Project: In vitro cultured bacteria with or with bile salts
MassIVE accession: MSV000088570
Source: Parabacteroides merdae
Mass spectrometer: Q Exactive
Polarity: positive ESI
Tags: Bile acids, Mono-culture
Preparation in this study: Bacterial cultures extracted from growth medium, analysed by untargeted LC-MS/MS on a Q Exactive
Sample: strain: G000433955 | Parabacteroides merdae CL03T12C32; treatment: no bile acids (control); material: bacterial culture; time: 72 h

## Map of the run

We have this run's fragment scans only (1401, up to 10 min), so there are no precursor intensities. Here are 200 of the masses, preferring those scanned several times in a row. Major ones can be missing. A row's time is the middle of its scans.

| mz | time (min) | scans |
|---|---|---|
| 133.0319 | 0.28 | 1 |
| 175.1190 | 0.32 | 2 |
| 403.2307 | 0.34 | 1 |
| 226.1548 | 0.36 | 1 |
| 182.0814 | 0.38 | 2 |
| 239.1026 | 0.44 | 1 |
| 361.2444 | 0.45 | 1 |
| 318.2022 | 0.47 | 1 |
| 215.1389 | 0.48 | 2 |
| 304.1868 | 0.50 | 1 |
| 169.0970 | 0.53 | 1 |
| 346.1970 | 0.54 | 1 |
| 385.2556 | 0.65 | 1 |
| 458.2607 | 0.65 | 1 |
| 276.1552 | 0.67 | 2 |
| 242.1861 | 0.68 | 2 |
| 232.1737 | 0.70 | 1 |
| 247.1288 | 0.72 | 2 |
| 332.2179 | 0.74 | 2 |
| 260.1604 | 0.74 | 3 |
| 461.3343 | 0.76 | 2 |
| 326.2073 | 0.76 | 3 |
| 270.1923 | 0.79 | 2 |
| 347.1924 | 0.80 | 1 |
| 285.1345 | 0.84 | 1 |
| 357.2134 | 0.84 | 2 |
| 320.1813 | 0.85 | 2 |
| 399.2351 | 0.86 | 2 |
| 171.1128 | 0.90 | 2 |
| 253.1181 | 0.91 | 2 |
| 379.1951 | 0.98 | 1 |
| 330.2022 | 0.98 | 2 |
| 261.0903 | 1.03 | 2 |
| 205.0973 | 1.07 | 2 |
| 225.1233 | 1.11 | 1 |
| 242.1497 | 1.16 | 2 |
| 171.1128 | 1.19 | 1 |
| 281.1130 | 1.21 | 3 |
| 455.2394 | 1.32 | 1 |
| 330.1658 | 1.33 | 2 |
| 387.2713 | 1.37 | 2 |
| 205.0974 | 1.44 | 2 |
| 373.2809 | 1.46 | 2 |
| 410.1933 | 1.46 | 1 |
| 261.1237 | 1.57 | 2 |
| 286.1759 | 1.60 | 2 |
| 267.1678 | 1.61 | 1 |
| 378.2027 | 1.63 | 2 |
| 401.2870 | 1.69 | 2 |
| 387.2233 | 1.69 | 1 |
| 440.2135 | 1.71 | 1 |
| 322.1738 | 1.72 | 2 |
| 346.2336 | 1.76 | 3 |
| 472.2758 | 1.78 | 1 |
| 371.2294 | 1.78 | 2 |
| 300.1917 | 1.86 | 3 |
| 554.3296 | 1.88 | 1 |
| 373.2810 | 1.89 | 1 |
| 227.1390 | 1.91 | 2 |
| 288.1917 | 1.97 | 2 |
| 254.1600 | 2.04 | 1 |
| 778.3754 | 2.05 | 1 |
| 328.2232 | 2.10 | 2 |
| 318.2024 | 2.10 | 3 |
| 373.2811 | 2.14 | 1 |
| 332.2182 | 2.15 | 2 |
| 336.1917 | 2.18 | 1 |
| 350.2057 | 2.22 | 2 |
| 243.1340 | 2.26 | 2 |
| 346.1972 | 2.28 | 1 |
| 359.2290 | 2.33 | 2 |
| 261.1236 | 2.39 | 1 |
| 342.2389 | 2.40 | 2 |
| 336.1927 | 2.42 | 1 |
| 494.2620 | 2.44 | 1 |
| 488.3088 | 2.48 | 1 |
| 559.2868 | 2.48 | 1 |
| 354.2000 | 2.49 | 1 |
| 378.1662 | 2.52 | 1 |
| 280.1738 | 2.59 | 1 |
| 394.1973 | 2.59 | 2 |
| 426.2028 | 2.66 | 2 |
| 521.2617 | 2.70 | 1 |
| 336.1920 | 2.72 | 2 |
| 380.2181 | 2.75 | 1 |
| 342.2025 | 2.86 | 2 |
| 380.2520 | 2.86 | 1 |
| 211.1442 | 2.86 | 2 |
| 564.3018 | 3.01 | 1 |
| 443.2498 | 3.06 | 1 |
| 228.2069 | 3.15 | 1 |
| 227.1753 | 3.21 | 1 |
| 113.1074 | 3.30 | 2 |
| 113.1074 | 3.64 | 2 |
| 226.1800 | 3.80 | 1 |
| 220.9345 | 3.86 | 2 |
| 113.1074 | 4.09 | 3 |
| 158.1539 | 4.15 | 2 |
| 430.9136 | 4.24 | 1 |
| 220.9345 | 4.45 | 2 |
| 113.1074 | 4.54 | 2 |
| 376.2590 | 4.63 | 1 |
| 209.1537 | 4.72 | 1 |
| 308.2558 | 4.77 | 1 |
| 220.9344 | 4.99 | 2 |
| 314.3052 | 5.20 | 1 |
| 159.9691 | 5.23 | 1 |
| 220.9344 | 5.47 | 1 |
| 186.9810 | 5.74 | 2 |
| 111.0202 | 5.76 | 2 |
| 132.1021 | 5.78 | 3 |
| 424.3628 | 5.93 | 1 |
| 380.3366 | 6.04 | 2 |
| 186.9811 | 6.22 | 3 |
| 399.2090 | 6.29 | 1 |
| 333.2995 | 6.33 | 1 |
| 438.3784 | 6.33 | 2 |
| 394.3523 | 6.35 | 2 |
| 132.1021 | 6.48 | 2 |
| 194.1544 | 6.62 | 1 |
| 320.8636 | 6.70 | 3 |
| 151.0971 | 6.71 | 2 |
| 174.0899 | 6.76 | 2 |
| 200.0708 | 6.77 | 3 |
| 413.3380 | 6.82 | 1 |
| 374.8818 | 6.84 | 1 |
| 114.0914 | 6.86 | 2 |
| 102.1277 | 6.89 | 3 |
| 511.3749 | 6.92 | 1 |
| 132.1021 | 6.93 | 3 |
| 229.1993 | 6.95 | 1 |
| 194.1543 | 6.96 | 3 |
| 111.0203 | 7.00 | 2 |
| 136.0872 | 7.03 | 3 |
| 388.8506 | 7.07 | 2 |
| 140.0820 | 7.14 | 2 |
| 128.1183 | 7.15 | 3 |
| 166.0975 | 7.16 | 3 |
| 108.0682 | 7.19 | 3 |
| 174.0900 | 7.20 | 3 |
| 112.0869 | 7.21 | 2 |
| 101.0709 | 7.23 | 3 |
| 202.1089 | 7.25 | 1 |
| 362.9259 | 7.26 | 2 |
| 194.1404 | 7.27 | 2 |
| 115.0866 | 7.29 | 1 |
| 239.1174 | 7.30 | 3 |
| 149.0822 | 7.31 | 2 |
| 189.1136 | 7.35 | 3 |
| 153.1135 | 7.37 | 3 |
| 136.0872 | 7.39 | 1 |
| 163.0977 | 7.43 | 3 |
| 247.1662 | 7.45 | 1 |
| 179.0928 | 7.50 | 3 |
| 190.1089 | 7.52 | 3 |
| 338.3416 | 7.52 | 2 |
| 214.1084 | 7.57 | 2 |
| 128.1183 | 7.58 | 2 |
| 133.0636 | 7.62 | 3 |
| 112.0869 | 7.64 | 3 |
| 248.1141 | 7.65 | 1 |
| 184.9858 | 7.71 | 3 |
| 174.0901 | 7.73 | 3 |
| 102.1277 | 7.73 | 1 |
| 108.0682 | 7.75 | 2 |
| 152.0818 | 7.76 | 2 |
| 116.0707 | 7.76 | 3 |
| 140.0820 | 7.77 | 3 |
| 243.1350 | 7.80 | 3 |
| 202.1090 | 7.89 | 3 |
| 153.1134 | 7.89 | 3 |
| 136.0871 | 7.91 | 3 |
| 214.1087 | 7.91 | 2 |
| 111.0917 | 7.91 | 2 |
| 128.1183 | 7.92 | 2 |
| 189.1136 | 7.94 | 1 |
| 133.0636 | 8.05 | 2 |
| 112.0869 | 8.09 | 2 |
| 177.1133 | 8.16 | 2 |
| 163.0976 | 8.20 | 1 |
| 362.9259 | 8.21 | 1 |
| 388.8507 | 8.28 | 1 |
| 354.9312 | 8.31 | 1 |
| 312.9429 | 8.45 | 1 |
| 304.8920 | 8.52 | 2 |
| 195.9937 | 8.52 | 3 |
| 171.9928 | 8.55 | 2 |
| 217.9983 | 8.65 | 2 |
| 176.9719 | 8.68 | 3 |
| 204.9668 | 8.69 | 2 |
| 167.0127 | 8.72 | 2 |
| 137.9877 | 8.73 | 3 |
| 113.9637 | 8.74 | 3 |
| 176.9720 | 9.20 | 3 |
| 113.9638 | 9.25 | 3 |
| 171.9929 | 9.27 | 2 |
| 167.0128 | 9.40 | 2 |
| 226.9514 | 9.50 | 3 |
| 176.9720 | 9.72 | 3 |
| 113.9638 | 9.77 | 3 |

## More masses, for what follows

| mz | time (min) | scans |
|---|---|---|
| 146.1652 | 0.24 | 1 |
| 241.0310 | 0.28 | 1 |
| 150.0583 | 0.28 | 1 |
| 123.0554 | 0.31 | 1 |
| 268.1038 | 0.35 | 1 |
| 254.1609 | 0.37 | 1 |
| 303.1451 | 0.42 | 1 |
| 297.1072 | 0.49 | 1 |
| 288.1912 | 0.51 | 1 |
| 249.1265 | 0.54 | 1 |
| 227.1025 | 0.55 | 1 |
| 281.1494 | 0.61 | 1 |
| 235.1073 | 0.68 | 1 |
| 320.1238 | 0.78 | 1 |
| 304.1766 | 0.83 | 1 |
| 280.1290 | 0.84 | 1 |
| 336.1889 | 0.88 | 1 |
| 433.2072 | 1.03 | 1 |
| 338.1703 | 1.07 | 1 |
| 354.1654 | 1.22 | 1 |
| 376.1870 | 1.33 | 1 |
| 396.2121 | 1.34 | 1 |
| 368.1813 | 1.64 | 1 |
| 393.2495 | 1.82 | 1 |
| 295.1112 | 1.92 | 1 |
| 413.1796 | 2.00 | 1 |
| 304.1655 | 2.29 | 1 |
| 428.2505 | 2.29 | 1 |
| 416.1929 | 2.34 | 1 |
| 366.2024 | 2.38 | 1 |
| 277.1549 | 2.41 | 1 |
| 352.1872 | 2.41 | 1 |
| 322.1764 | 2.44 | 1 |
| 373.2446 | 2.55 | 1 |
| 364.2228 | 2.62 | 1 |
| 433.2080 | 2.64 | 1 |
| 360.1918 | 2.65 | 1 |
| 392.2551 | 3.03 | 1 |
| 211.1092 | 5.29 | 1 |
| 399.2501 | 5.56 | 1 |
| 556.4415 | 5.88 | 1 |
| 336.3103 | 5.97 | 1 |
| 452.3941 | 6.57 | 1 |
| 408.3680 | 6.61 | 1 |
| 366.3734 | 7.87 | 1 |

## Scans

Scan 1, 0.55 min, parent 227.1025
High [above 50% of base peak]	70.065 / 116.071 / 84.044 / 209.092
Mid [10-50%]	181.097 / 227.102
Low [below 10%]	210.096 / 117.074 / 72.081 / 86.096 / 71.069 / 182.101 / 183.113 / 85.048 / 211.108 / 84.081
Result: [M+H]+ of PyroGlu-Pro (C10H14N2O4); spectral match. O=C1CCC(C(=O)N2CCCC2C(=O)O)N1. Compound class: Carboxylic acids and derivatives.
Peaks: 227.102 = C10H15N2O4+ precursor; 209.092 = C10H13N2O3+ (loss of H2O); 183.113 = C9H15N2O2+ (loss of CO2); 181.097 = C9H13N2O2+ (loss of CH2O2); 116.071 = C5H10NO2+; 86.096 = C5H12N+; 84.081 = C5H10N+; 84.044 = C4H6NO+; 72.081 = C4H10N+; 70.065 = C4H8N+ pyrrolinium (proline/pyrrolidine immonium)

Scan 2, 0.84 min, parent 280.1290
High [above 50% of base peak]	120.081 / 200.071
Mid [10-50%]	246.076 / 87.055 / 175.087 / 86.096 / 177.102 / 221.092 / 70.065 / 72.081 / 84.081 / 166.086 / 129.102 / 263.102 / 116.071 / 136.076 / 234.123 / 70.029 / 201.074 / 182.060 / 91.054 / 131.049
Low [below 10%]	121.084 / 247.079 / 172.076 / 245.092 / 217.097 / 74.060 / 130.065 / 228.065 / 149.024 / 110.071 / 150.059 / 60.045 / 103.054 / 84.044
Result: [M+H]+, C13H17N3O4, C(c1ccccc1)C(NC(=O)C(N)CC(N)=O)C(=O)O, asparaginyl-phenylalanine [level 2]. Class: Carboxylic acids and derivatives.
Peaks: 263.102 = C13H15N2O4+ (loss of NH3); 245.092 = C13H13N2O3+ (loss of H2O + NH3); 234.123 = C12H16N3O2+ (loss of CH2O2); 221.092 = C11H13N2O3+ (loss of C2H5NO); 217.097 = C12H13N2O2+ (loss of CH5NO2); 200.071 = C12H10NO2+; 182.060 = C12H8NO+; 177.102 = C10H13N2O+; 175.087 = C10H11N2O+; 172.076 = C11H10NO+; 166.086 = C9H12NO2+; 149.024 = C8H5O3+; 131.049 = C9H7O+; 130.065 = C9H8N+; 120.081 = C8H10N+ phenylalanine immonium; 103.054 = C8H7+; 91.054 = C7H7+ benzyl/tropylium; 87.055 = C3H7N2O+; 86.096 = C5H12N+; 84.081 = C5H10N+; 72.081 = C4H10N+; 70.065 = C4H8N+; 70.029 = C3H4NO+; 60.045 = C2H6NO+

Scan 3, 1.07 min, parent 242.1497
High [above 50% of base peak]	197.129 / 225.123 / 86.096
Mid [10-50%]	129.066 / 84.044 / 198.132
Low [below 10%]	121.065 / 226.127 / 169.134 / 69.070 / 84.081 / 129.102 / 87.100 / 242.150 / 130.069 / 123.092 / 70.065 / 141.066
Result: [M+H]+ of C11H19N3O3; a weak lead is CC(C)CC1NC(=O)C(CCC(N)=O)NC1=O or something close to it. Confidence 0.63. Class: Carboxylic acids and derivatives.
Peaks: 242.150 = C11H20N3O3+ precursor; 225.123 = C11H17N2O3+ (loss of NH3); 197.129 = C10H17N2O2+ (loss of CH3NO); 169.134 = C9H17N2O+ (loss of C2H3NO2); 129.066 = C5H9N2O2+; 121.065 = C8H9O+; 86.096 = C5H12N+; 84.044 = C4H6NO+; 69.070 = C5H9+

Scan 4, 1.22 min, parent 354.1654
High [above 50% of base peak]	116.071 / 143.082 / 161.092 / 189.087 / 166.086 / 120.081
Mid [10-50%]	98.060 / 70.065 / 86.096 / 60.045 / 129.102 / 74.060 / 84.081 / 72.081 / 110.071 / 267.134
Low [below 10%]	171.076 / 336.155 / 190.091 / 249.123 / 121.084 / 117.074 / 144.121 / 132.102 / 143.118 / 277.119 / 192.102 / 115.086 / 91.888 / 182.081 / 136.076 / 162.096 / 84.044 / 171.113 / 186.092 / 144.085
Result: [M+H]+ of C16H23N3O6; probably Ser-Thr-Phe, CC(O)C(NC(=O)C(N)CO)C(=O)NC(Cc1ccccc1)C(=O)O or a near isomer. Confidence 0.73. Class: Polypeptides.
Peaks: 336.155 = C16H22N3O5+ (loss of H2O); 277.119 = C14H17N2O4+ (loss of C2H7NO2); 267.134 = C13H19N2O4+ (loss of C3H5NO2); 249.123 = C13H17N2O3+; 192.102 = C11H14NO2+; 189.087 = C7H13N2O4+; 182.081 = C9H12NO3+; 171.113 = C8H15N2O2+; 171.076 = C7H11N2O3+; 166.086 = C9H12NO2+; 161.092 = C6H13N2O3+; 143.118 = C7H15N2O+; 143.082 = C6H11N2O2+; 136.076 = C8H10NO+; 132.102 = C6H14NO2+; 129.102 = C6H13N2O+; 120.081 = C8H10N+; 116.071 = C5H10NO2+; 115.086 = C5H11N2O+; 110.071 = C5H8N3+; 98.060 = C5H8NO+; 86.096 = C5H12N+; 84.081 = C5H10N+; 84.044 = C4H6NO+; 74.060 = C3H8NO+; 72.081 = C4H10N+; 70.065 = C4H8N+; 60.045 = C2H6NO+

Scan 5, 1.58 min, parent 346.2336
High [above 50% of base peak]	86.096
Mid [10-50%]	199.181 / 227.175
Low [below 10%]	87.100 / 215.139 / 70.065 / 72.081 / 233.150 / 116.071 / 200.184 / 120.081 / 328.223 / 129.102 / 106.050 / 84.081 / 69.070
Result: [M+H]+ of C16H31N3O5; a weak lead is Leu-Leu-Thr, CC(C)CC(N)C(=O)NC(CC(C)C)C(=O)NC(C(=O)O)C(C)O or something close to it. Confidence 0.51. Class: Polypeptides.
Peaks: 233.150 = C10H21N2O4+; 227.175 = C12H23N2O2+; 215.139 = C10H19N2O3+; 199.181 = C11H23N2O+; 86.096 = C5H12N+; 72.081 = C4H10N+; 70.065 = C4H8N+

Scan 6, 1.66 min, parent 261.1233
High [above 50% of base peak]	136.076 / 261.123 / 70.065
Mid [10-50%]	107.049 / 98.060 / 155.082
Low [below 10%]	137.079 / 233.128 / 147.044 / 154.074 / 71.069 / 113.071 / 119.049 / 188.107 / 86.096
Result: cyclo(tyrosyl-prolyl), C14H16N2O3, [M+H]+, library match (level 2). SMILES O=C1C(Cc2ccc(O)cc2)N=C(O)C2CCCN12 Regioisomers cannot be ruled out by MS2. Compound class: Organic acids and derivatives > Carboxylic acids and derivatives.
Peaks: 261.123 = C14H17N2O3+ precursor; 233.128 = C13H17N2O2+ (loss of CO); 188.107 = C12H14NO+ (loss of C2H3NO2); 155.082 = C7H11N2O2+; 147.044 = C9H7O2+; 136.076 = C8H10NO+ tyrosine immonium; 119.049 = C8H7O+; 113.071 = C5H9N2O+; 107.049 = C7H7O+ hydroxybenzyl; 98.060 = C5H8NO+; 70.065 = C4H8N+ pyrrolinium (proline/pyrrolidine immonium)

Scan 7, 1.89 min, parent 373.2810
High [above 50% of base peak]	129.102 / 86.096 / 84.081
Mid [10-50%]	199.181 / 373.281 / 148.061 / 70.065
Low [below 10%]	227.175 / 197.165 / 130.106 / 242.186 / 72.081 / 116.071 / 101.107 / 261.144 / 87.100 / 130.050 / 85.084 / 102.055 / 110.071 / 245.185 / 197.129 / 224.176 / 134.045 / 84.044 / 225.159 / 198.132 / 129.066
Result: [M+H]+ of C18H36N4O4; a weak lead is Lys-Ile-Leu, CCC(C)C(NC(=O)C(N)CCCCN)C(=O)NC(CC(C)C)C(=O)O or something close to it. Confidence 0.52. Class: Polypeptides.
Peaks: 373.281 = C18H37N4O4+ precursor; 242.186 = C12H24N3O2+; 227.175 = C12H23N2O2+; 199.181 = C11H23N2O+; 197.165 = C11H21N2O+; 148.061 = C5H10NO4+; 130.050 = C5H8NO3+; 129.102 = C6H13N2O+; 116.071 = C5H10NO2+; 101.107 = C5H13N2+; 86.096 = C5H12N+; 84.081 = C5H10N+; 72.081 = C4H10N+; 70.065 = C4H8N+

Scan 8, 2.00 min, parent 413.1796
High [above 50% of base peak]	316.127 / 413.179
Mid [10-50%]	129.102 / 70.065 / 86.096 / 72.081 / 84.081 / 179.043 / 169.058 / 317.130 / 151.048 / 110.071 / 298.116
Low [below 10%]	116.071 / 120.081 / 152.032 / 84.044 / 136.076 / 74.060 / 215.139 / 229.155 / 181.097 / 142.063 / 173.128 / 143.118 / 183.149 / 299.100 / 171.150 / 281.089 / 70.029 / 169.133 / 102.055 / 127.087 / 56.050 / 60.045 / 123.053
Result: [M+Na]+ of C19H26N4O5; a weak lead is Phe-Gln-Pro, NC(=O)CCC(NC(=O)C(N)Cc1ccccc1)C(=O)N1CCCC1C(=O)O or something close to it. Confidence 0.56. Class: Carboxylic acids and derivatives. This ion alone may not settle the call.
Peaks: 413.179 = C19H26N4NaO5+ precursor; 316.127 = C14H19N3NaO4+ (loss of C5H7NO); 298.116 = C14H17N3NaO3+; 215.139 = C10H19N2O3+; 179.043 = C6H8N2NaO3+; 169.058 = C5H10N2NaO3+; 152.032 = C5H7NNaO3+; 151.048 = C5H8N2NaO2+; 136.076 = C8H10NO+; 129.102 = C6H13N2O+; 120.081 = C8H10N+; 116.071 = C5H10NO2+; 110.071 = C5H8N3+; 86.096 = C5H12N+; 84.081 = C5H10N+; 84.044 = C4H6NO+; 74.060 = C3H8NO+; 72.081 = C4H10N+; 70.065 = C4H8N+

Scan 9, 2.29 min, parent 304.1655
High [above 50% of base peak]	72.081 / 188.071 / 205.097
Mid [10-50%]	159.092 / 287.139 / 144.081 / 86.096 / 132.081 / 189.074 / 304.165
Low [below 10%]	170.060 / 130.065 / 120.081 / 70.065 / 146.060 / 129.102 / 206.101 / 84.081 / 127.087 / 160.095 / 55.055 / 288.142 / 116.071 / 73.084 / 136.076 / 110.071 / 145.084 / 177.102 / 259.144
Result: [M+H]+, C16H21N3O3, CC(C)C(N)C(=O)NC(Cc1c[nH]c2ccccc12)C(=O)O, Val-trp [level 2].
Peaks: 304.165 = C16H22N3O3+ precursor; 287.139 = C16H19N2O3+ (loss of NH3); 205.097 = C11H13N2O2+ (loss of C5H9NO); 188.071 = C11H10NO2+; 170.060 = C11H8NO+; 159.092 = C10H11N2+ tryptophan immonium; 146.060 = C9H8NO+; 144.081 = C10H10N+; 136.076 = C8H10NO+; 132.081 = C9H10N+; 130.065 = C9H8N+ indolylmethyl (quinolinium); 129.102 = C6H13N2O+; 127.087 = C6H11N2O+; 120.081 = C8H10N+; 116.071 = C5H10NO2+; 110.071 = C5H8N3+; 86.096 = C5H12N+; 84.081 = C5H10N+; 72.081 = C4H10N+ valine immonium; 70.065 = C4H8N+; 55.055 = C4H7+

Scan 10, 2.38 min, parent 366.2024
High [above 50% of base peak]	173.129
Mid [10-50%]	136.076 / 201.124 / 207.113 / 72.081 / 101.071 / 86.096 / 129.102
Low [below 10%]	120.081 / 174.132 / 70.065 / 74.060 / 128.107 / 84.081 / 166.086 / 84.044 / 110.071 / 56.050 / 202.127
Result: [M+H]+ of C18H27N3O5; a weak lead is Thr-Val-Phe, CC(C)C(NC(=O)C(N)C(C)O)C(=O)NC(Cc1ccccc1)C(=O)O or something close to it. Confidence 0.60. Class: Polypeptides.
Peaks: 207.113 = C11H15N2O2+; 201.124 = C9H17N2O3+; 173.129 = C8H17N2O2+; 166.086 = C9H12NO2+; 136.076 = C8H10NO+; 129.102 = C6H13N2O+; 128.107 = C7H14NO+; 120.081 = C8H10N+; 101.071 = C4H9N2O+; 86.096 = C5H12N+; 84.081 = C5H10N+; 74.060 = C3H8NO+; 72.081 = C4H10N+; 70.065 = C4H8N+

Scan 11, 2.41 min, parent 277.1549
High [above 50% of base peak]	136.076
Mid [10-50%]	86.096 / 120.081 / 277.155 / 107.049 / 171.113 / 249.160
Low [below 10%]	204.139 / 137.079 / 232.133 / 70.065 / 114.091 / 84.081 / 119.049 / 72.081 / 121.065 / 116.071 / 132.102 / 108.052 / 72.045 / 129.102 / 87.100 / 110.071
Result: Level 3: C15H20N2O3 | [M+H]+ | Cyclo(Tyr-Leu) or isomer | N1C(=O)C(Cc2ccc(O)cc2)NC(=O)C1CC(C)C.
Peaks: 277.155 = C15H21N2O3+ precursor; 249.160 = C14H21N2O2+ (loss of CO); 232.133 = C14H18NO2+ (loss of CH3NO); 204.139 = C13H18NO+ (loss of C2H3NO2); 171.113 = C8H15N2O2+; 136.076 = C8H10NO+; 121.065 = C8H9O+; 119.049 = C8H7O+; 114.091 = C6H12NO+; 107.049 = C7H7O+; 86.096 = C5H12N+; 84.081 = C5H10N+; 72.045 = C3H6NO+

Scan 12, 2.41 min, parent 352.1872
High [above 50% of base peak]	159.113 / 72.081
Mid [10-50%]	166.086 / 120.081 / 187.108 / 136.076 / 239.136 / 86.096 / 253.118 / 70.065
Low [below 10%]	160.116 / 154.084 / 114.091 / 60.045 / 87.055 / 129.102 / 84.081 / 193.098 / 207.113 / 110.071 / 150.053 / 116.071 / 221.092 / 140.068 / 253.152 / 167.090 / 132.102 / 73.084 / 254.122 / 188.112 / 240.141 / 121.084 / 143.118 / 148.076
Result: [M+H]+ of C17H25N3O5; a weak lead is Val-Ser-Phe, CC(C)C(N)C(=O)NC(CO)C(=O)NC(Cc1ccccc1)C(=O)O or something close to it. Confidence 0.70. Class: Polypeptides.
Peaks: 253.118 = C12H17N2O4+ (loss of C5H9NO); 207.113 = C11H15N2O2+; 193.098 = C10H13N2O2+; 187.108 = C8H15N2O3+; 166.086 = C9H12NO2+; 159.113 = C7H15N2O2+; 136.076 = C8H10NO+; 129.102 = C6H13N2O+; 120.081 = C8H10N+; 114.091 = C6H12NO+; 110.071 = C5H8N3+; 87.055 = C3H7N2O+; 86.096 = C5H12N+; 84.081 = C5H10N+; 72.081 = C4H10N+; 70.065 = C4H8N+; 60.045 = C2H6NO+

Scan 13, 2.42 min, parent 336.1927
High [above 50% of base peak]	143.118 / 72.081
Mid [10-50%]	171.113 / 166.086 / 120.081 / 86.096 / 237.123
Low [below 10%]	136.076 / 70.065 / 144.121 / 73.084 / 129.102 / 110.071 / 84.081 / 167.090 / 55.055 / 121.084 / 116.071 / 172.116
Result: [M+H]+ of C17H25N3O4; a weak lead is Ala-Val-Phe, CC(N)C(=O)NC(C(=O)NC(Cc1ccccc1)C(=O)O)C(C)C or something close to it. Confidence 0.53. Class: Polypeptides.
Peaks: 237.123 = C12H17N2O3+ (loss of C5H9NO); 171.113 = C8H15N2O2+; 166.086 = C9H12NO2+; 143.118 = C7H15N2O+; 136.076 = C8H10NO+; 129.102 = C6H13N2O+; 120.081 = C8H10N+; 110.071 = C5H8N3+; 86.096 = C5H12N+; 72.081 = C4H10N+; 70.065 = C4H8N+
Possible structures for C17H25N3O4 [M+H]+ (probability): Ala-Val-Phe, CC(N)C(=O)NC(C(=O)NC(Cc1ccccc1)C(=O)O)C(C)C, p=25%; Val-Ala-Phe, CC(NC(=O)C(N)C(C)C)C(=O)NC(Cc1ccccc1)C(=O)O, p=7%; none of these, p=68%

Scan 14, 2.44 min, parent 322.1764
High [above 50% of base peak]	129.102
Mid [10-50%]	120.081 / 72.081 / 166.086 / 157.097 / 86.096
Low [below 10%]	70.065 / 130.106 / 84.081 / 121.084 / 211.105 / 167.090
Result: [M+H]+ of C16H23N3O4; a weak lead is Val-Gly-Phe, CC(C)C(N)C(=O)NCC(=O)NC(Cc1ccccc1)C(=O)O or something close to it. Confidence 0.68. Class: Polypeptides.
Peaks: 166.086 = C9H12NO2+; 157.097 = C7H13N2O2+; 129.102 = C6H13N2O+; 120.081 = C8H10N+; 86.096 = C5H12N+; 84.081 = C5H10N+; 72.081 = C4H10N+; 70.065 = C4H8N+

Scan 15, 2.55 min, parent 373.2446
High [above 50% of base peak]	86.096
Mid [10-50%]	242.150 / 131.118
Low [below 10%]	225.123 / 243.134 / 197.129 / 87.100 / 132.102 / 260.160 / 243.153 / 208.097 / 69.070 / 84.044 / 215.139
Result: [M+H]+ of C17H32N4O5; a weak lead is Gln-Leu-Ile, CCC(C)C(NC(=O)C(CC(C)C)NC(=O)C(N)CCC(N)=O)C(=O)O or something close to it. Confidence 0.51.
Peaks: 243.134 = C11H19N2O4+; 242.150 = C11H20N3O3+; 225.123 = C11H17N2O3+; 197.129 = C10H17N2O2+; 132.102 = C6H14NO2+; 131.118 = C6H15N2O+; 86.096 = C5H12N+

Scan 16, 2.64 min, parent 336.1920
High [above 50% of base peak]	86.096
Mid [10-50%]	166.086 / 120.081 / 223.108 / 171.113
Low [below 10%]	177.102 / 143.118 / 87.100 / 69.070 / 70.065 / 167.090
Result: [M+H]+ of C17H25N3O4; a weak lead is Ile-Gly-Phe, CCC(C)C(N)C(=O)NCC(=O)NC(Cc1ccccc1)C(=O)O or something close to it. Confidence 0.61. Class: Polypeptides.
Peaks: 223.108 = C11H15N2O3+; 177.102 = C10H13N2O+; 171.113 = C8H15N2O2+; 166.086 = C9H12NO2+; 143.118 = C7H15N2O+; 120.081 = C8H10N+; 86.096 = C5H12N+; 70.065 = C4H8N+; 69.070 = C5H9+

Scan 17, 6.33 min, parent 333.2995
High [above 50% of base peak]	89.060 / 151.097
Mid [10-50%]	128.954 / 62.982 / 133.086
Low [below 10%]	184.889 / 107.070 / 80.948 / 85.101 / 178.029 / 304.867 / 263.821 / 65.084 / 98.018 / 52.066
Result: [M+H]+ of C19H40O4; a weak lead is 2-[2-(2-tridecoxyethoxy)ethoxy]ethanol, CCCCCCCCCCCCCOCCOCCOCCO or something close to it. Confidence 0.68. Class: Organooxygen compounds.
Peaks: 151.097 = C6H15O4+; 107.070 = C4H11O3+; 85.101 = C6H13+

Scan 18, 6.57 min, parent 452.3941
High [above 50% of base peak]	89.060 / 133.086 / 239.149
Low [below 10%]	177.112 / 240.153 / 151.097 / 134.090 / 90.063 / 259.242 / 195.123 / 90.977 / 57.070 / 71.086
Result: [M+NH4]+ of C24H50O6; probably CCCCCCCCCCCCCCOCCOCCOCCOCCOCCO or a near isomer. Confidence 0.74. Class: Organooxygen compounds.
Peaks: 239.149 = C10H23O6+; 151.097 = C6H15O4+

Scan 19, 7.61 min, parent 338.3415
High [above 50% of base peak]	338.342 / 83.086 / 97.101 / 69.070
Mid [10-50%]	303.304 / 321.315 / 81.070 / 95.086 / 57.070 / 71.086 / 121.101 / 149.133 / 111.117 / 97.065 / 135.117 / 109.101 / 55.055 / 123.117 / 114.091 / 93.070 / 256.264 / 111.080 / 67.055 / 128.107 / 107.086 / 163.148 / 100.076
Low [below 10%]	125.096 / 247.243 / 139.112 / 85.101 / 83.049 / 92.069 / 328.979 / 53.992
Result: Lipid FA 22:1 amide (C22H43NO, [M+H]+), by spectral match. The chain is known only by its carbons and double bonds.
Peaks: 338.342 = C22H44NO+ precursor; 321.315 = C22H41O+ (loss of NH3); 303.304 = C22H39+ (loss of H2O + NH3); 163.148 = C12H19+; 149.133 = C11H17+; 139.112 = C9H15O+; 135.117 = C10H15+; 128.107 = C7H14NO+; 125.096 = C8H13O+; 123.117 = C9H15+; 121.101 = C9H13+; 114.091 = C6H12NO+; 111.117 = C8H15+; 111.080 = C7H11O+; 109.101 = C8H13+; 107.086 = C8H11+; 100.076 = C5H10NO+; 97.101 = C7H13+; 97.065 = C6H9O+; 95.086 = C7H11+; 93.070 = C7H9+; 85.101 = C6H13+; 83.086 = C6H11+; 81.070 = C6H9+; 71.086 = C5H11+; 69.070 = C5H9+; 67.055 = C5H7+; 57.070 = C4H9+; 55.055 = C4H7+

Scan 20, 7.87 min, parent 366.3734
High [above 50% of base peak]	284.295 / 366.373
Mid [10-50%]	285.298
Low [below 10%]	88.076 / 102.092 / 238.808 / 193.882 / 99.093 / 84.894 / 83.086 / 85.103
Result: [M+H]+ of C24H47NO; probably N-cyclohexyloctadecanamide, CCCCCCCCCCCCCCCCCC(=O)NC1CCCCC1 or a near isomer. Confidence 0.77. Class: Fatty Acyls.
Peaks: 366.373 = C24H48NO+ precursor; 284.295 = C18H38NO+ (loss of C6H10); 102.092 = C5H12NO+; 88.076 = C4H10NO+; 83.086 = C6H11+

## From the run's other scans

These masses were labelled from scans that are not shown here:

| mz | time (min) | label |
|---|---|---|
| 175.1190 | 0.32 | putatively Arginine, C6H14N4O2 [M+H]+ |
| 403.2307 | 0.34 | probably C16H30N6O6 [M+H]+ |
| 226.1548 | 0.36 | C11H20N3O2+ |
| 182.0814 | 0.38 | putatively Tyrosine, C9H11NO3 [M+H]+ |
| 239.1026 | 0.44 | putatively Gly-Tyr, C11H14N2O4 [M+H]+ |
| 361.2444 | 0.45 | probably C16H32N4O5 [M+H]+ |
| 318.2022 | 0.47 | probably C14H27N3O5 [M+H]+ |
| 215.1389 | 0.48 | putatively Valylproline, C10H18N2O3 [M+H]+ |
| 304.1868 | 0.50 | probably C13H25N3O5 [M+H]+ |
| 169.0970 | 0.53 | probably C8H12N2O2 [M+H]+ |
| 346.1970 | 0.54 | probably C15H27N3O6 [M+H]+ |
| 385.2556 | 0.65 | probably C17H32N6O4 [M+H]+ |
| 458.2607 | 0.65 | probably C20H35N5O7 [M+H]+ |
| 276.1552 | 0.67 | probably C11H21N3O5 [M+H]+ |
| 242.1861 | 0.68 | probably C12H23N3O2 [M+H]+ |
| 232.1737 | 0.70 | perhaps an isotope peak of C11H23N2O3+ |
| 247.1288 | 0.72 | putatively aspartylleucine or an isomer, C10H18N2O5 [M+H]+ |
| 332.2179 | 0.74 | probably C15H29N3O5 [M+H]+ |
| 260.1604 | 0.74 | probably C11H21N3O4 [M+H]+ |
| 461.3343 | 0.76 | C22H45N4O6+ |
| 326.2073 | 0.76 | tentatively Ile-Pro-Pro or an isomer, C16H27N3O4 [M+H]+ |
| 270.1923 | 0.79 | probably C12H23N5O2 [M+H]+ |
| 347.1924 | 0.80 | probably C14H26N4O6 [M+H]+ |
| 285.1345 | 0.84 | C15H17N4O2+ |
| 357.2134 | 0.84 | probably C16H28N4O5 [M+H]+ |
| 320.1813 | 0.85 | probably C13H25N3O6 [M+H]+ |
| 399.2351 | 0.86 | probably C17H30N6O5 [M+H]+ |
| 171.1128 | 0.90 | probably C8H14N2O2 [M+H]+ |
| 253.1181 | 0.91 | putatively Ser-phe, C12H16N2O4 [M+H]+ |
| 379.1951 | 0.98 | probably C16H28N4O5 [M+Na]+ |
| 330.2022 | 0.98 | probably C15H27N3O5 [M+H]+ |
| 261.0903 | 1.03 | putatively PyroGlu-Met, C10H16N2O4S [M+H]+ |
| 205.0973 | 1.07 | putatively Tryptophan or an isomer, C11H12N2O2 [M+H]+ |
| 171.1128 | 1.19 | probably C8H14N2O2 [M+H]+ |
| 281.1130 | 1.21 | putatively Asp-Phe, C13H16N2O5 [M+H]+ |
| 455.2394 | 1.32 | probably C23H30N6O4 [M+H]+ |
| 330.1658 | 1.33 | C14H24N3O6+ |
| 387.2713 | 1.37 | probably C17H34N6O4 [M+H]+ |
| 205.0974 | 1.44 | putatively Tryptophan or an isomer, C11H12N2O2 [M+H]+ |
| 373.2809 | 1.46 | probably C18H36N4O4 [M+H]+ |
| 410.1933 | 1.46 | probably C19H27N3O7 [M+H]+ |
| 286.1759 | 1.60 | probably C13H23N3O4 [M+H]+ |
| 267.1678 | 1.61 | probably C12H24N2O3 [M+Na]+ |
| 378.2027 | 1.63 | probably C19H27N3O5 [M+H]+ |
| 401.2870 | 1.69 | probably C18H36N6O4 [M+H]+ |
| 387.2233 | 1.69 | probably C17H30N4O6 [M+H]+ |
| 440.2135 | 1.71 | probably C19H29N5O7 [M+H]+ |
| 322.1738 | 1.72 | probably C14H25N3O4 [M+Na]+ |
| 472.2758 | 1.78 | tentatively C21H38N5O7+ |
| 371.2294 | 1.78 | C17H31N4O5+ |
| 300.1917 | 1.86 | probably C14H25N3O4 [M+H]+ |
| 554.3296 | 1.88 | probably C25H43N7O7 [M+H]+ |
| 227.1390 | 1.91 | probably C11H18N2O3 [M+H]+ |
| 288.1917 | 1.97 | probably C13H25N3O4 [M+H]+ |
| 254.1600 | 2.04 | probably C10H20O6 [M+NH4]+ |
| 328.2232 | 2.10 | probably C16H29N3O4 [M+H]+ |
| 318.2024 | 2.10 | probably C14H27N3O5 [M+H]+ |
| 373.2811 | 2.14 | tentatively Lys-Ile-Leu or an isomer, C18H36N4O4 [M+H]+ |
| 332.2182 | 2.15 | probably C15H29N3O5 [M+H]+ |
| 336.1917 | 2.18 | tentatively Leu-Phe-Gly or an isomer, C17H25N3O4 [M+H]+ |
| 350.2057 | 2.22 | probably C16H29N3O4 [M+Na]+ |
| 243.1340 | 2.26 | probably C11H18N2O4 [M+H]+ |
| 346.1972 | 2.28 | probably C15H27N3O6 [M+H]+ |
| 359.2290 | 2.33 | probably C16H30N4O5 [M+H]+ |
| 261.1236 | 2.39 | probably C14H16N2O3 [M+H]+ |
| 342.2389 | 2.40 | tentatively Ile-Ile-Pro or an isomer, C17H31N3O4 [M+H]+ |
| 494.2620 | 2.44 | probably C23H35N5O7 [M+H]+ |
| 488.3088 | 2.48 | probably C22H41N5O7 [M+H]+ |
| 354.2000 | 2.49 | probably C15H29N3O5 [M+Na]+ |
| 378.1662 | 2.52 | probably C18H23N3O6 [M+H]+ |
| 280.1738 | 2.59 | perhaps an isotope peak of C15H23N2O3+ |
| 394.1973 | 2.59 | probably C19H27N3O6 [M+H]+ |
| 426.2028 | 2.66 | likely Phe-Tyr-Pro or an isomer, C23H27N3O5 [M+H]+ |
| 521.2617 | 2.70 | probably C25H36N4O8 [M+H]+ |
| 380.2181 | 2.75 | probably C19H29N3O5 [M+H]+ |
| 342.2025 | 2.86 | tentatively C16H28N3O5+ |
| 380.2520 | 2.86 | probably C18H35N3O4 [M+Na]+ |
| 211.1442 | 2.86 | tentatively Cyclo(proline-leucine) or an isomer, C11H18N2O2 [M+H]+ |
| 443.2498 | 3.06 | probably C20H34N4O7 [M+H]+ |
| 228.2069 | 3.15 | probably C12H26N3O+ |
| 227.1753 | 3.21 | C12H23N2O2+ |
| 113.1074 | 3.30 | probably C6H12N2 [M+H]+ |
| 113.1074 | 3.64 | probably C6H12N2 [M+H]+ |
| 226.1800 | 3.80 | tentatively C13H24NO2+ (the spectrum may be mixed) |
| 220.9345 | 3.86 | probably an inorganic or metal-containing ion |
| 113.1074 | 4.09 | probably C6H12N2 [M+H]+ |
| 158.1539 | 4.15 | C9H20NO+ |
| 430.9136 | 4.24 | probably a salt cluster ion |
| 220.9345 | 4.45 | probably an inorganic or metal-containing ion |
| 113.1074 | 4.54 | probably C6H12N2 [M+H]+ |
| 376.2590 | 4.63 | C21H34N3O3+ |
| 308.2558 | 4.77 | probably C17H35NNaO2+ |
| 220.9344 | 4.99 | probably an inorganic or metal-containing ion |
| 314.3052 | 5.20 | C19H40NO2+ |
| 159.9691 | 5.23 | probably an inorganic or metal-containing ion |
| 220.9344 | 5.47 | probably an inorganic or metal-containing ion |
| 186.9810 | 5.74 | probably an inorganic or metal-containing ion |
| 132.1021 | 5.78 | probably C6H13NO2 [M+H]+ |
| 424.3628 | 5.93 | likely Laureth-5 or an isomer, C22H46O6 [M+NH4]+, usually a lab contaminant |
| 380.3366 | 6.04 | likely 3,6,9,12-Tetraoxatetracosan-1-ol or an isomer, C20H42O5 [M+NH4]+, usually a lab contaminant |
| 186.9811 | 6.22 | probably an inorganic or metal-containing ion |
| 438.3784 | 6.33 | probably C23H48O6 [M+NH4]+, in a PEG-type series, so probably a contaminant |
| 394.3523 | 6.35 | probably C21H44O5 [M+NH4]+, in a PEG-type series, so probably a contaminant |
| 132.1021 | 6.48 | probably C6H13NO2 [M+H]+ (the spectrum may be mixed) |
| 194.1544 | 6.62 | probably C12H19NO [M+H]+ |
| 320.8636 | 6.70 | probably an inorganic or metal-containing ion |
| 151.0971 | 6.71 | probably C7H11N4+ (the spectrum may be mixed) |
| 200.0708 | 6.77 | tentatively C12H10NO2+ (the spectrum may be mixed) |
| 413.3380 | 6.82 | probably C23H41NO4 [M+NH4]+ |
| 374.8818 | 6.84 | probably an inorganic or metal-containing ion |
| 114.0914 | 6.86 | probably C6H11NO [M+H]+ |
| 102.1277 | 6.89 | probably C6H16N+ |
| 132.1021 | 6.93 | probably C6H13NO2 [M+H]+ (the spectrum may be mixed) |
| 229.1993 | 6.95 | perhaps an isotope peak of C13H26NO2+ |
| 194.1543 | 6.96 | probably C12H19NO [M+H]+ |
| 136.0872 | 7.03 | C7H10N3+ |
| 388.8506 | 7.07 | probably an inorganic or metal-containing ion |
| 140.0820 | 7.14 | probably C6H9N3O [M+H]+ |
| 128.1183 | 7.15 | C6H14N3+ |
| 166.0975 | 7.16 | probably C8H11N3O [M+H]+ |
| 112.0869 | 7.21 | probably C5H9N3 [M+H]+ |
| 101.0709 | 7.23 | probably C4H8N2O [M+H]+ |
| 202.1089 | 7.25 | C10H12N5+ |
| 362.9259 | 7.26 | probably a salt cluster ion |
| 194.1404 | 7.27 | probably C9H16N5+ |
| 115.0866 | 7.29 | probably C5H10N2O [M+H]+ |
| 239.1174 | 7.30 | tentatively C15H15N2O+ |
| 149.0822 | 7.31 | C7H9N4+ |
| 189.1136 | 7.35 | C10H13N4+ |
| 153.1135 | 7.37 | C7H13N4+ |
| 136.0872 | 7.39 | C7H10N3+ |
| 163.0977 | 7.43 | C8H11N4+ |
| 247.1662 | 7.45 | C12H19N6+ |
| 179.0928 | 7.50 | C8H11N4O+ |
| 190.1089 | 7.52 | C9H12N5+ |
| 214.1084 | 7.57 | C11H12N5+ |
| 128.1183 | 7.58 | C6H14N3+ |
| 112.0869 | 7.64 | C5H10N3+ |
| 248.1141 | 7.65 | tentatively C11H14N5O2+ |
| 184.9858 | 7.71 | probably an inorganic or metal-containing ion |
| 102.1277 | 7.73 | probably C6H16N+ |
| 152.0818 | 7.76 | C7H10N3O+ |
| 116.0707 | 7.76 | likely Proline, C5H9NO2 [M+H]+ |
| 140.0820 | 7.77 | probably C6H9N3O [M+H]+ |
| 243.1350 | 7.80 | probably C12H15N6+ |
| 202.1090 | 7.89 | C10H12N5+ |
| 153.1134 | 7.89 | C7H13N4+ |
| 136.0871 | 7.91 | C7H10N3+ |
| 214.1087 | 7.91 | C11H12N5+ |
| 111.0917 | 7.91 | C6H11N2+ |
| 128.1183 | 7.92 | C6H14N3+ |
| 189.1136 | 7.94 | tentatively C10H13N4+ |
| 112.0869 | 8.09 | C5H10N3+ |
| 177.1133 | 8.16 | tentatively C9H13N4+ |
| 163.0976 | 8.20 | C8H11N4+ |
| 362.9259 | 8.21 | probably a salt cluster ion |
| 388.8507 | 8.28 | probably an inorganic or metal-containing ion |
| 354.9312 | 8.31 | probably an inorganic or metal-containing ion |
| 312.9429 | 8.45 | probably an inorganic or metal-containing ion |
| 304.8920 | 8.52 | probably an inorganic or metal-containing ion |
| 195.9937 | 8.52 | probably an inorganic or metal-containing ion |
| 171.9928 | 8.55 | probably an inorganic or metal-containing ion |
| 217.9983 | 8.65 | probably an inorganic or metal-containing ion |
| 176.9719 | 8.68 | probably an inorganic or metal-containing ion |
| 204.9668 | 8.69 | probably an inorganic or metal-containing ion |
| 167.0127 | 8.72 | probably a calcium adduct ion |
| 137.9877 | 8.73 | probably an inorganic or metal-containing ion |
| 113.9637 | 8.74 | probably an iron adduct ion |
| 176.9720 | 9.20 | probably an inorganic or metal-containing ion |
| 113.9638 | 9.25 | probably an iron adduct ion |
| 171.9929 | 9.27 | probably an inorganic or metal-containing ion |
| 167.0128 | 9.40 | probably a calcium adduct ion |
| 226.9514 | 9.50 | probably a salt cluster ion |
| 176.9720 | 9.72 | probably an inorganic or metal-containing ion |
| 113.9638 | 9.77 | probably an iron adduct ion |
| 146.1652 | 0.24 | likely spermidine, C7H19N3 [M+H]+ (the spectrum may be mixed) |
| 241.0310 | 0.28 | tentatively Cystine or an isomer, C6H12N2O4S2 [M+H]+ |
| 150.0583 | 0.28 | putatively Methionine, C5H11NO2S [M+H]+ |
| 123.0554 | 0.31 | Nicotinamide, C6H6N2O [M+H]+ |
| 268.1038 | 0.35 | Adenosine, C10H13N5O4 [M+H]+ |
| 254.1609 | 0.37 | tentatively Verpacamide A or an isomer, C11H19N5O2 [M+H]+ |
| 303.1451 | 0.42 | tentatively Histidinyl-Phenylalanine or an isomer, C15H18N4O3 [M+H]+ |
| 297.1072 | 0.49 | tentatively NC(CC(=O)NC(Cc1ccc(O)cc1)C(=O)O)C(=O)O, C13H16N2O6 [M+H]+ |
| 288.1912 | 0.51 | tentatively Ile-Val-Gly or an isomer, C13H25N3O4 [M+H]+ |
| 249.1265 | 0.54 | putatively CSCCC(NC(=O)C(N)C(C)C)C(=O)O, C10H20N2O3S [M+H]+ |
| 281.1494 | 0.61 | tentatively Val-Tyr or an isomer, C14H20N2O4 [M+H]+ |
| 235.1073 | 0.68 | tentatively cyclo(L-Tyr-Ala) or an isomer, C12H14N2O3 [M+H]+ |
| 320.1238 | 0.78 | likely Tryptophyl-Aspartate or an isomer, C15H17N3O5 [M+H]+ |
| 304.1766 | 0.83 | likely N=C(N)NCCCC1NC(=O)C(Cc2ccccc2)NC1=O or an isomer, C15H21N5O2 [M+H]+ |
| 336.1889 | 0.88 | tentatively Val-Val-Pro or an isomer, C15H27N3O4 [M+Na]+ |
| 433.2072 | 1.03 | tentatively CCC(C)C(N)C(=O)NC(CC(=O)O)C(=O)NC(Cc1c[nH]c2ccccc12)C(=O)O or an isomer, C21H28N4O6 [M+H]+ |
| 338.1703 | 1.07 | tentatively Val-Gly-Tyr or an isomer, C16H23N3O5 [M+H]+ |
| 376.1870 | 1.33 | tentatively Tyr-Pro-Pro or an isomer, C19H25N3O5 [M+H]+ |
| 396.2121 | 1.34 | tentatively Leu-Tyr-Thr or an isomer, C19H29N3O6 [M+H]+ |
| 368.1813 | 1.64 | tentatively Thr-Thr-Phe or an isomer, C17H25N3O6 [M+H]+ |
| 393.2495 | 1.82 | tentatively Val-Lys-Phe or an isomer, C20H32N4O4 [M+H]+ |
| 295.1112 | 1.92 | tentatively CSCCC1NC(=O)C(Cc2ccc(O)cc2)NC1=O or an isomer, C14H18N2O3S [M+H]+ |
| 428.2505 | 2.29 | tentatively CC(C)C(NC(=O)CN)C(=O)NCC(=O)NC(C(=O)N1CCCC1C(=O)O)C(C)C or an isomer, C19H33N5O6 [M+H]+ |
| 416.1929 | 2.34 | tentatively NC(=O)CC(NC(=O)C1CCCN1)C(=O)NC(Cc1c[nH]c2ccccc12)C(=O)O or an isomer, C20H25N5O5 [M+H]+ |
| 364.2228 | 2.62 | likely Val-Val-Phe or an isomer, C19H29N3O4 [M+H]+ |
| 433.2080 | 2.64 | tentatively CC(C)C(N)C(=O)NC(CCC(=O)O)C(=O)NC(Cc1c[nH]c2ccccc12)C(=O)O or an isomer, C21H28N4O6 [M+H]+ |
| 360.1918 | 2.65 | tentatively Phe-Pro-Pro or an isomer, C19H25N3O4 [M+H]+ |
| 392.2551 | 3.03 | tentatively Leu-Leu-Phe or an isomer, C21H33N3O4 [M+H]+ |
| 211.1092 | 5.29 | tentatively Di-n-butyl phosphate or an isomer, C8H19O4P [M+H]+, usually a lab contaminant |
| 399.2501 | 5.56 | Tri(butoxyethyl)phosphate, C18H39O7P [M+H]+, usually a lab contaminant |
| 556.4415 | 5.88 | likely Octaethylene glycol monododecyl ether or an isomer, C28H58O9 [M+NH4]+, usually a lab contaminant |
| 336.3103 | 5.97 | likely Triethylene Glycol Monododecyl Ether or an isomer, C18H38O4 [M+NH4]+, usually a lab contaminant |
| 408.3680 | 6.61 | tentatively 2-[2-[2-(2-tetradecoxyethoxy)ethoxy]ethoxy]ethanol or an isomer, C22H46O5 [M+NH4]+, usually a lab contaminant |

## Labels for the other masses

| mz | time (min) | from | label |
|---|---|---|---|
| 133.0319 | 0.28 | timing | probably [M+H-NH3]+ of the molecule that gives 150.0583 (putatively Methionine) |
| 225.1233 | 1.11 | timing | probably [M+H-NH3]+ of the molecule that gives 242.1497 (tentatively CC(C)CC1NC(=O)C(CCC(N)=O)NC1=O or an isomer) |
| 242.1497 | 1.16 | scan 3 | tentatively CC(C)CC1NC(=O)C(CCC(N)=O)NC1=O or an isomer, C11H19N3O3 [M+H]+ |
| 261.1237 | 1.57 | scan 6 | putatively cyclo(tyrosyl-prolyl), C14H16N2O3 [M+H]+ |
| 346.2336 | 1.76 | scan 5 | tentatively Leu-Leu-Thr or an isomer, C16H31N3O5 [M+H]+ |
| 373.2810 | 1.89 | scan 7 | tentatively Lys-Ile-Leu or an isomer, C18H36N4O4 [M+H]+ |
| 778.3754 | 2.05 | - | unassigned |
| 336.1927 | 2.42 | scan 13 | tentatively Ala-Val-Phe or an isomer, C17H25N3O4 [M+H]+ |
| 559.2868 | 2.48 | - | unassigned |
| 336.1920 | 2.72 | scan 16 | tentatively Ile-Gly-Phe or an isomer, C17H25N3O4 [M+H]+ |
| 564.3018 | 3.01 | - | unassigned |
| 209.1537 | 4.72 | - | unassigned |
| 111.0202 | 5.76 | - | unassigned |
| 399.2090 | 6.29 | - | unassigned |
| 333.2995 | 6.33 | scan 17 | tentatively 2-[2-(2-tridecoxyethoxy)ethoxy]ethanol or an isomer, C19H40O4 [M+H]+, usually a lab contaminant |
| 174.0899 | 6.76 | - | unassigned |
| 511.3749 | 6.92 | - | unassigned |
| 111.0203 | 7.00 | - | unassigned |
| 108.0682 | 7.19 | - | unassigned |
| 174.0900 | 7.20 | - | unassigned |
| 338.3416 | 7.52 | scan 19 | putatively FA 22:1 amide, C22H43NO [M+H]+, usually a lab contaminant |
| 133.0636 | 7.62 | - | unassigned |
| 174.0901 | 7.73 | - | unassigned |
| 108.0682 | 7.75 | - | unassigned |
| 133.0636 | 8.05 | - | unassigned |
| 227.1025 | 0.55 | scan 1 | putatively PyroGlu-Pro, C10H14N2O4 [M+H]+ |
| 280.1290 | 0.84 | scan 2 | putatively asparaginyl-phenylalanine, C13H17N3O4 [M+H]+ |
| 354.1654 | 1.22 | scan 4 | likely Ser-Thr-Phe or an isomer, C16H23N3O6 [M+H]+ |
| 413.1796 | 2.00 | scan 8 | tentatively Phe-Gln-Pro or an isomer, C19H26N4O5 [M+Na]+ |
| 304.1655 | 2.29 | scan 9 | putatively Val-trp, C16H21N3O3 [M+H]+ |
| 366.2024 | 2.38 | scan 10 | tentatively Thr-Val-Phe or an isomer, C18H27N3O5 [M+H]+ |
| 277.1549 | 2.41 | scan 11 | tentatively Cyclo(Tyr-Leu) or an isomer, C15H20N2O3 [M+H]+ |
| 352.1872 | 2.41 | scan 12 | tentatively Val-Ser-Phe or an isomer, C17H25N3O5 [M+H]+ |
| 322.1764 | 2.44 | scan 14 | tentatively Val-Gly-Phe or an isomer, C16H23N3O4 [M+H]+ |
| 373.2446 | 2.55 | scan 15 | tentatively Gln-Leu-Ile or an isomer, C17H32N4O5 [M+H]+ |
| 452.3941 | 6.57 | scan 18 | likely CCCCCCCCCCCCCCOCCOCCOCCOCCOCCO or an isomer, C24H50O6 [M+NH4]+, usually a lab contaminant |
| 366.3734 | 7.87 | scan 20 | likely N-cyclohexyloctadecanamide or an isomer, C24H47NO [M+H]+, usually a lab contaminant |

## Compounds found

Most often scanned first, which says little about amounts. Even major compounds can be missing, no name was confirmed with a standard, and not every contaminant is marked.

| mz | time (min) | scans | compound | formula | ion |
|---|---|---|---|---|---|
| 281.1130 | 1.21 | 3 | putatively Asp-Phe | C13H16N2O5 | [M+H]+ |
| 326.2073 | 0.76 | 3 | tentatively Ile-Pro-Pro or an isomer | C16H27N3O4 | [M+H]+ |
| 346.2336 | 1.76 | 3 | tentatively Leu-Leu-Thr or an isomer | C16H31N3O5 | [M+H]+ |
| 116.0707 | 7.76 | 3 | likely Proline | C5H9NO2 | [M+H]+ |
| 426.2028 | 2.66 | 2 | likely Phe-Tyr-Pro or an isomer | C23H27N3O5 | [M+H]+ |
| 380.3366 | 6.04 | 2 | likely 3,6,9,12-Tetraoxatetracosan-1-ol or an isomer, usually a lab contaminant | C20H42O5 | [M+NH4]+ |
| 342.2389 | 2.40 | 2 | tentatively Ile-Ile-Pro or an isomer | C17H31N3O4 | [M+H]+ |
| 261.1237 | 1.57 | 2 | putatively cyclo(tyrosyl-prolyl) | C14H16N2O3 | [M+H]+ |
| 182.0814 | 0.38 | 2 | putatively Tyrosine | C9H11NO3 | [M+H]+ |
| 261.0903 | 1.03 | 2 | putatively PyroGlu-Met | C10H16N2O4S | [M+H]+ |
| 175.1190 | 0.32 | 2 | putatively Arginine | C6H14N4O2 | [M+H]+ |
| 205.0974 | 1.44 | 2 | putatively Tryptophan or an isomer | C11H12N2O2 | [M+H]+ |
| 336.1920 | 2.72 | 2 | tentatively Ile-Gly-Phe or an isomer | C17H25N3O4 | [M+H]+ |
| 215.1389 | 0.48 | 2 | putatively Valylproline | C10H18N2O3 | [M+H]+ |
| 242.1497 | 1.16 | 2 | tentatively CC(C)CC1NC(=O)C(CCC(N)=O)NC1=O or an isomer | C11H19N3O3 | [M+H]+ |
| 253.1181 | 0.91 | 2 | putatively Ser-phe | C12H16N2O4 | [M+H]+ |
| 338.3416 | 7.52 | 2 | putatively FA 22:1 amide, usually a lab contaminant | C22H43NO | [M+H]+ |
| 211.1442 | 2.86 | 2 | tentatively Cyclo(proline-leucine) or an isomer | C11H18N2O2 | [M+H]+ |
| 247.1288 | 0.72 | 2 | putatively aspartylleucine or an isomer | C10H18N2O5 | [M+H]+ |
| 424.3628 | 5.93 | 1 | likely Laureth-5 or an isomer, usually a lab contaminant | C22H46O6 | [M+NH4]+ |
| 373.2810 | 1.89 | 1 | tentatively Lys-Ile-Leu or an isomer | C18H36N4O4 | [M+H]+ |
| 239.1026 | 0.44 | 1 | putatively Gly-Tyr | C11H14N2O4 | [M+H]+ |
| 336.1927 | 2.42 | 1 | tentatively Ala-Val-Phe or an isomer | C17H25N3O4 | [M+H]+ |
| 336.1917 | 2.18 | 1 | tentatively Leu-Phe-Gly or an isomer | C17H25N3O4 | [M+H]+ |
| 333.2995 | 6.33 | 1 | tentatively 2-[2-(2-tridecoxyethoxy)ethoxy]ethanol or an isomer, usually a lab contaminant | C19H40O4 | [M+H]+ |
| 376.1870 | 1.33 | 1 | tentatively Tyr-Pro-Pro or an isomer | C19H25N3O5 | [M+H]+ |
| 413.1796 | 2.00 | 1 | tentatively Phe-Gln-Pro or an isomer | C19H26N4O5 | [M+Na]+ |
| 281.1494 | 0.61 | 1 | tentatively Val-Tyr or an isomer | C14H20N2O4 | [M+H]+ |
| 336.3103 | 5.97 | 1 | likely Triethylene Glycol Monododecyl Ether or an isomer, usually a lab contaminant | C18H38O4 | [M+NH4]+ |
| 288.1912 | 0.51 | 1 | tentatively Ile-Val-Gly or an isomer | C13H25N3O4 | [M+H]+ |
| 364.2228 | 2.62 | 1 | likely Val-Val-Phe or an isomer | C19H29N3O4 | [M+H]+ |
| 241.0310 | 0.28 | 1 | tentatively Cystine or an isomer | C6H12N2O4S2 | [M+H]+ |
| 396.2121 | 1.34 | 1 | tentatively Leu-Tyr-Thr or an isomer | C19H29N3O6 | [M+H]+ |
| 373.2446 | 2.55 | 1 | tentatively Gln-Leu-Ile or an isomer | C17H32N4O5 | [M+H]+ |
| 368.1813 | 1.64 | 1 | tentatively Thr-Thr-Phe or an isomer | C17H25N3O6 | [M+H]+ |
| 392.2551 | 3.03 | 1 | tentatively Leu-Leu-Phe or an isomer | C21H33N3O4 | [M+H]+ |
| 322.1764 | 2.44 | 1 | tentatively Val-Gly-Phe or an isomer | C16H23N3O4 | [M+H]+ |
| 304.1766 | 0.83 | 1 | likely N=C(N)NCCCC1NC(=O)C(Cc2ccccc2)NC1=O or an isomer | C15H21N5O2 | [M+H]+ |
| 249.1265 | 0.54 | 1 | putatively CSCCC(NC(=O)C(N)C(C)C)C(=O)O | C10H20N2O3S | [M+H]+ |
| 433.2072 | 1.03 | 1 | tentatively CCC(C)C(N)C(=O)NC(CC(=O)O)C(=O)NC(Cc1c[nH]c2ccccc12)C(=O)O or an isomer | C21H28N4O6 | [M+H]+ |
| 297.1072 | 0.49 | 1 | tentatively NC(CC(=O)NC(Cc1ccc(O)cc1)C(=O)O)C(=O)O | C13H16N2O6 | [M+H]+ |
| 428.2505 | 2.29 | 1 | tentatively CC(C)C(NC(=O)CN)C(=O)NCC(=O)NC(C(=O)N1CCCC1C(=O)O)C(C)C or an isomer | C19H33N5O6 | [M+H]+ |
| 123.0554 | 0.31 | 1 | Nicotinamide | C6H6N2O | [M+H]+ |
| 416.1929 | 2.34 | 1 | tentatively NC(=O)CC(NC(=O)C1CCCN1)C(=O)NC(Cc1c[nH]c2ccccc12)C(=O)O or an isomer | C20H25N5O5 | [M+H]+ |
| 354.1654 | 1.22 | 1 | likely Ser-Thr-Phe or an isomer | C16H23N3O6 | [M+H]+ |
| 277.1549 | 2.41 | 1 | tentatively Cyclo(Tyr-Leu) or an isomer | C15H20N2O3 | [M+H]+ |
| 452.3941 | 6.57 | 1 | likely CCCCCCCCCCCCCCOCCOCCOCCOCCOCCO or an isomer, usually a lab contaminant | C24H50O6 | [M+NH4]+ |
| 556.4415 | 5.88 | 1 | likely Octaethylene glycol monododecyl ether or an isomer, usually a lab contaminant | C28H58O9 | [M+NH4]+ |
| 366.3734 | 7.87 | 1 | likely N-cyclohexyloctadecanamide or an isomer, usually a lab contaminant | C24H47NO | [M+H]+ |
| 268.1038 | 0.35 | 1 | Adenosine | C10H13N5O4 | [M+H]+ |
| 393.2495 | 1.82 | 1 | tentatively Val-Lys-Phe or an isomer | C20H32N4O4 | [M+H]+ |
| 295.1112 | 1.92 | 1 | tentatively CSCCC1NC(=O)C(Cc2ccc(O)cc2)NC1=O or an isomer | C14H18N2O3S | [M+H]+ |
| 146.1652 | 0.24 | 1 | likely spermidine (the spectrum may be mixed) | C7H19N3 | [M+H]+ |
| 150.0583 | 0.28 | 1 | putatively Methionine | C5H11NO2S | [M+H]+ |
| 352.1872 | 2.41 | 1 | tentatively Val-Ser-Phe or an isomer | C17H25N3O5 | [M+H]+ |
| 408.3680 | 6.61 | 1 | tentatively 2-[2-[2-(2-tetradecoxyethoxy)ethoxy]ethoxy]ethanol or an isomer, usually a lab contaminant | C22H46O5 | [M+NH4]+ |
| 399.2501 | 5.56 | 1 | Tri(butoxyethyl)phosphate, usually a lab contaminant | C18H39O7P | [M+H]+ |
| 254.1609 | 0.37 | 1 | tentatively Verpacamide A or an isomer | C11H19N5O2 | [M+H]+ |
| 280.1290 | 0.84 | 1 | putatively asparaginyl-phenylalanine | C13H17N3O4 | [M+H]+ |
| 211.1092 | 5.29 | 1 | tentatively Di-n-butyl phosphate or an isomer, usually a lab contaminant | C8H19O4P | [M+H]+ |
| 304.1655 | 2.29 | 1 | putatively Val-trp | C16H21N3O3 | [M+H]+ |
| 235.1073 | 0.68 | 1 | tentatively cyclo(L-Tyr-Ala) or an isomer | C12H14N2O3 | [M+H]+ |
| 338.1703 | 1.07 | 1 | tentatively Val-Gly-Tyr or an isomer | C16H23N3O5 | [M+H]+ |
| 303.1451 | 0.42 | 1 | tentatively Histidinyl-Phenylalanine or an isomer | C15H18N4O3 | [M+H]+ |
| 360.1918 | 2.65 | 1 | tentatively Phe-Pro-Pro or an isomer | C19H25N3O4 | [M+H]+ |
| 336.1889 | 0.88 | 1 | tentatively Val-Val-Pro or an isomer | C15H27N3O4 | [M+Na]+ |
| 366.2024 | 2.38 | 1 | tentatively Thr-Val-Phe or an isomer | C18H27N3O5 | [M+H]+ |
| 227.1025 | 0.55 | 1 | putatively PyroGlu-Pro | C10H14N2O4 | [M+H]+ |
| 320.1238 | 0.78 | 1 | likely Tryptophyl-Aspartate or an isomer | C15H17N3O5 | [M+H]+ |
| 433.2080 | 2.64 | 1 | tentatively CC(C)C(N)C(=O)NC(CCC(=O)O)C(=O)NC(Cc1c[nH]c2ccccc12)C(=O)O or an isomer | C21H28N4O6 | [M+H]+ |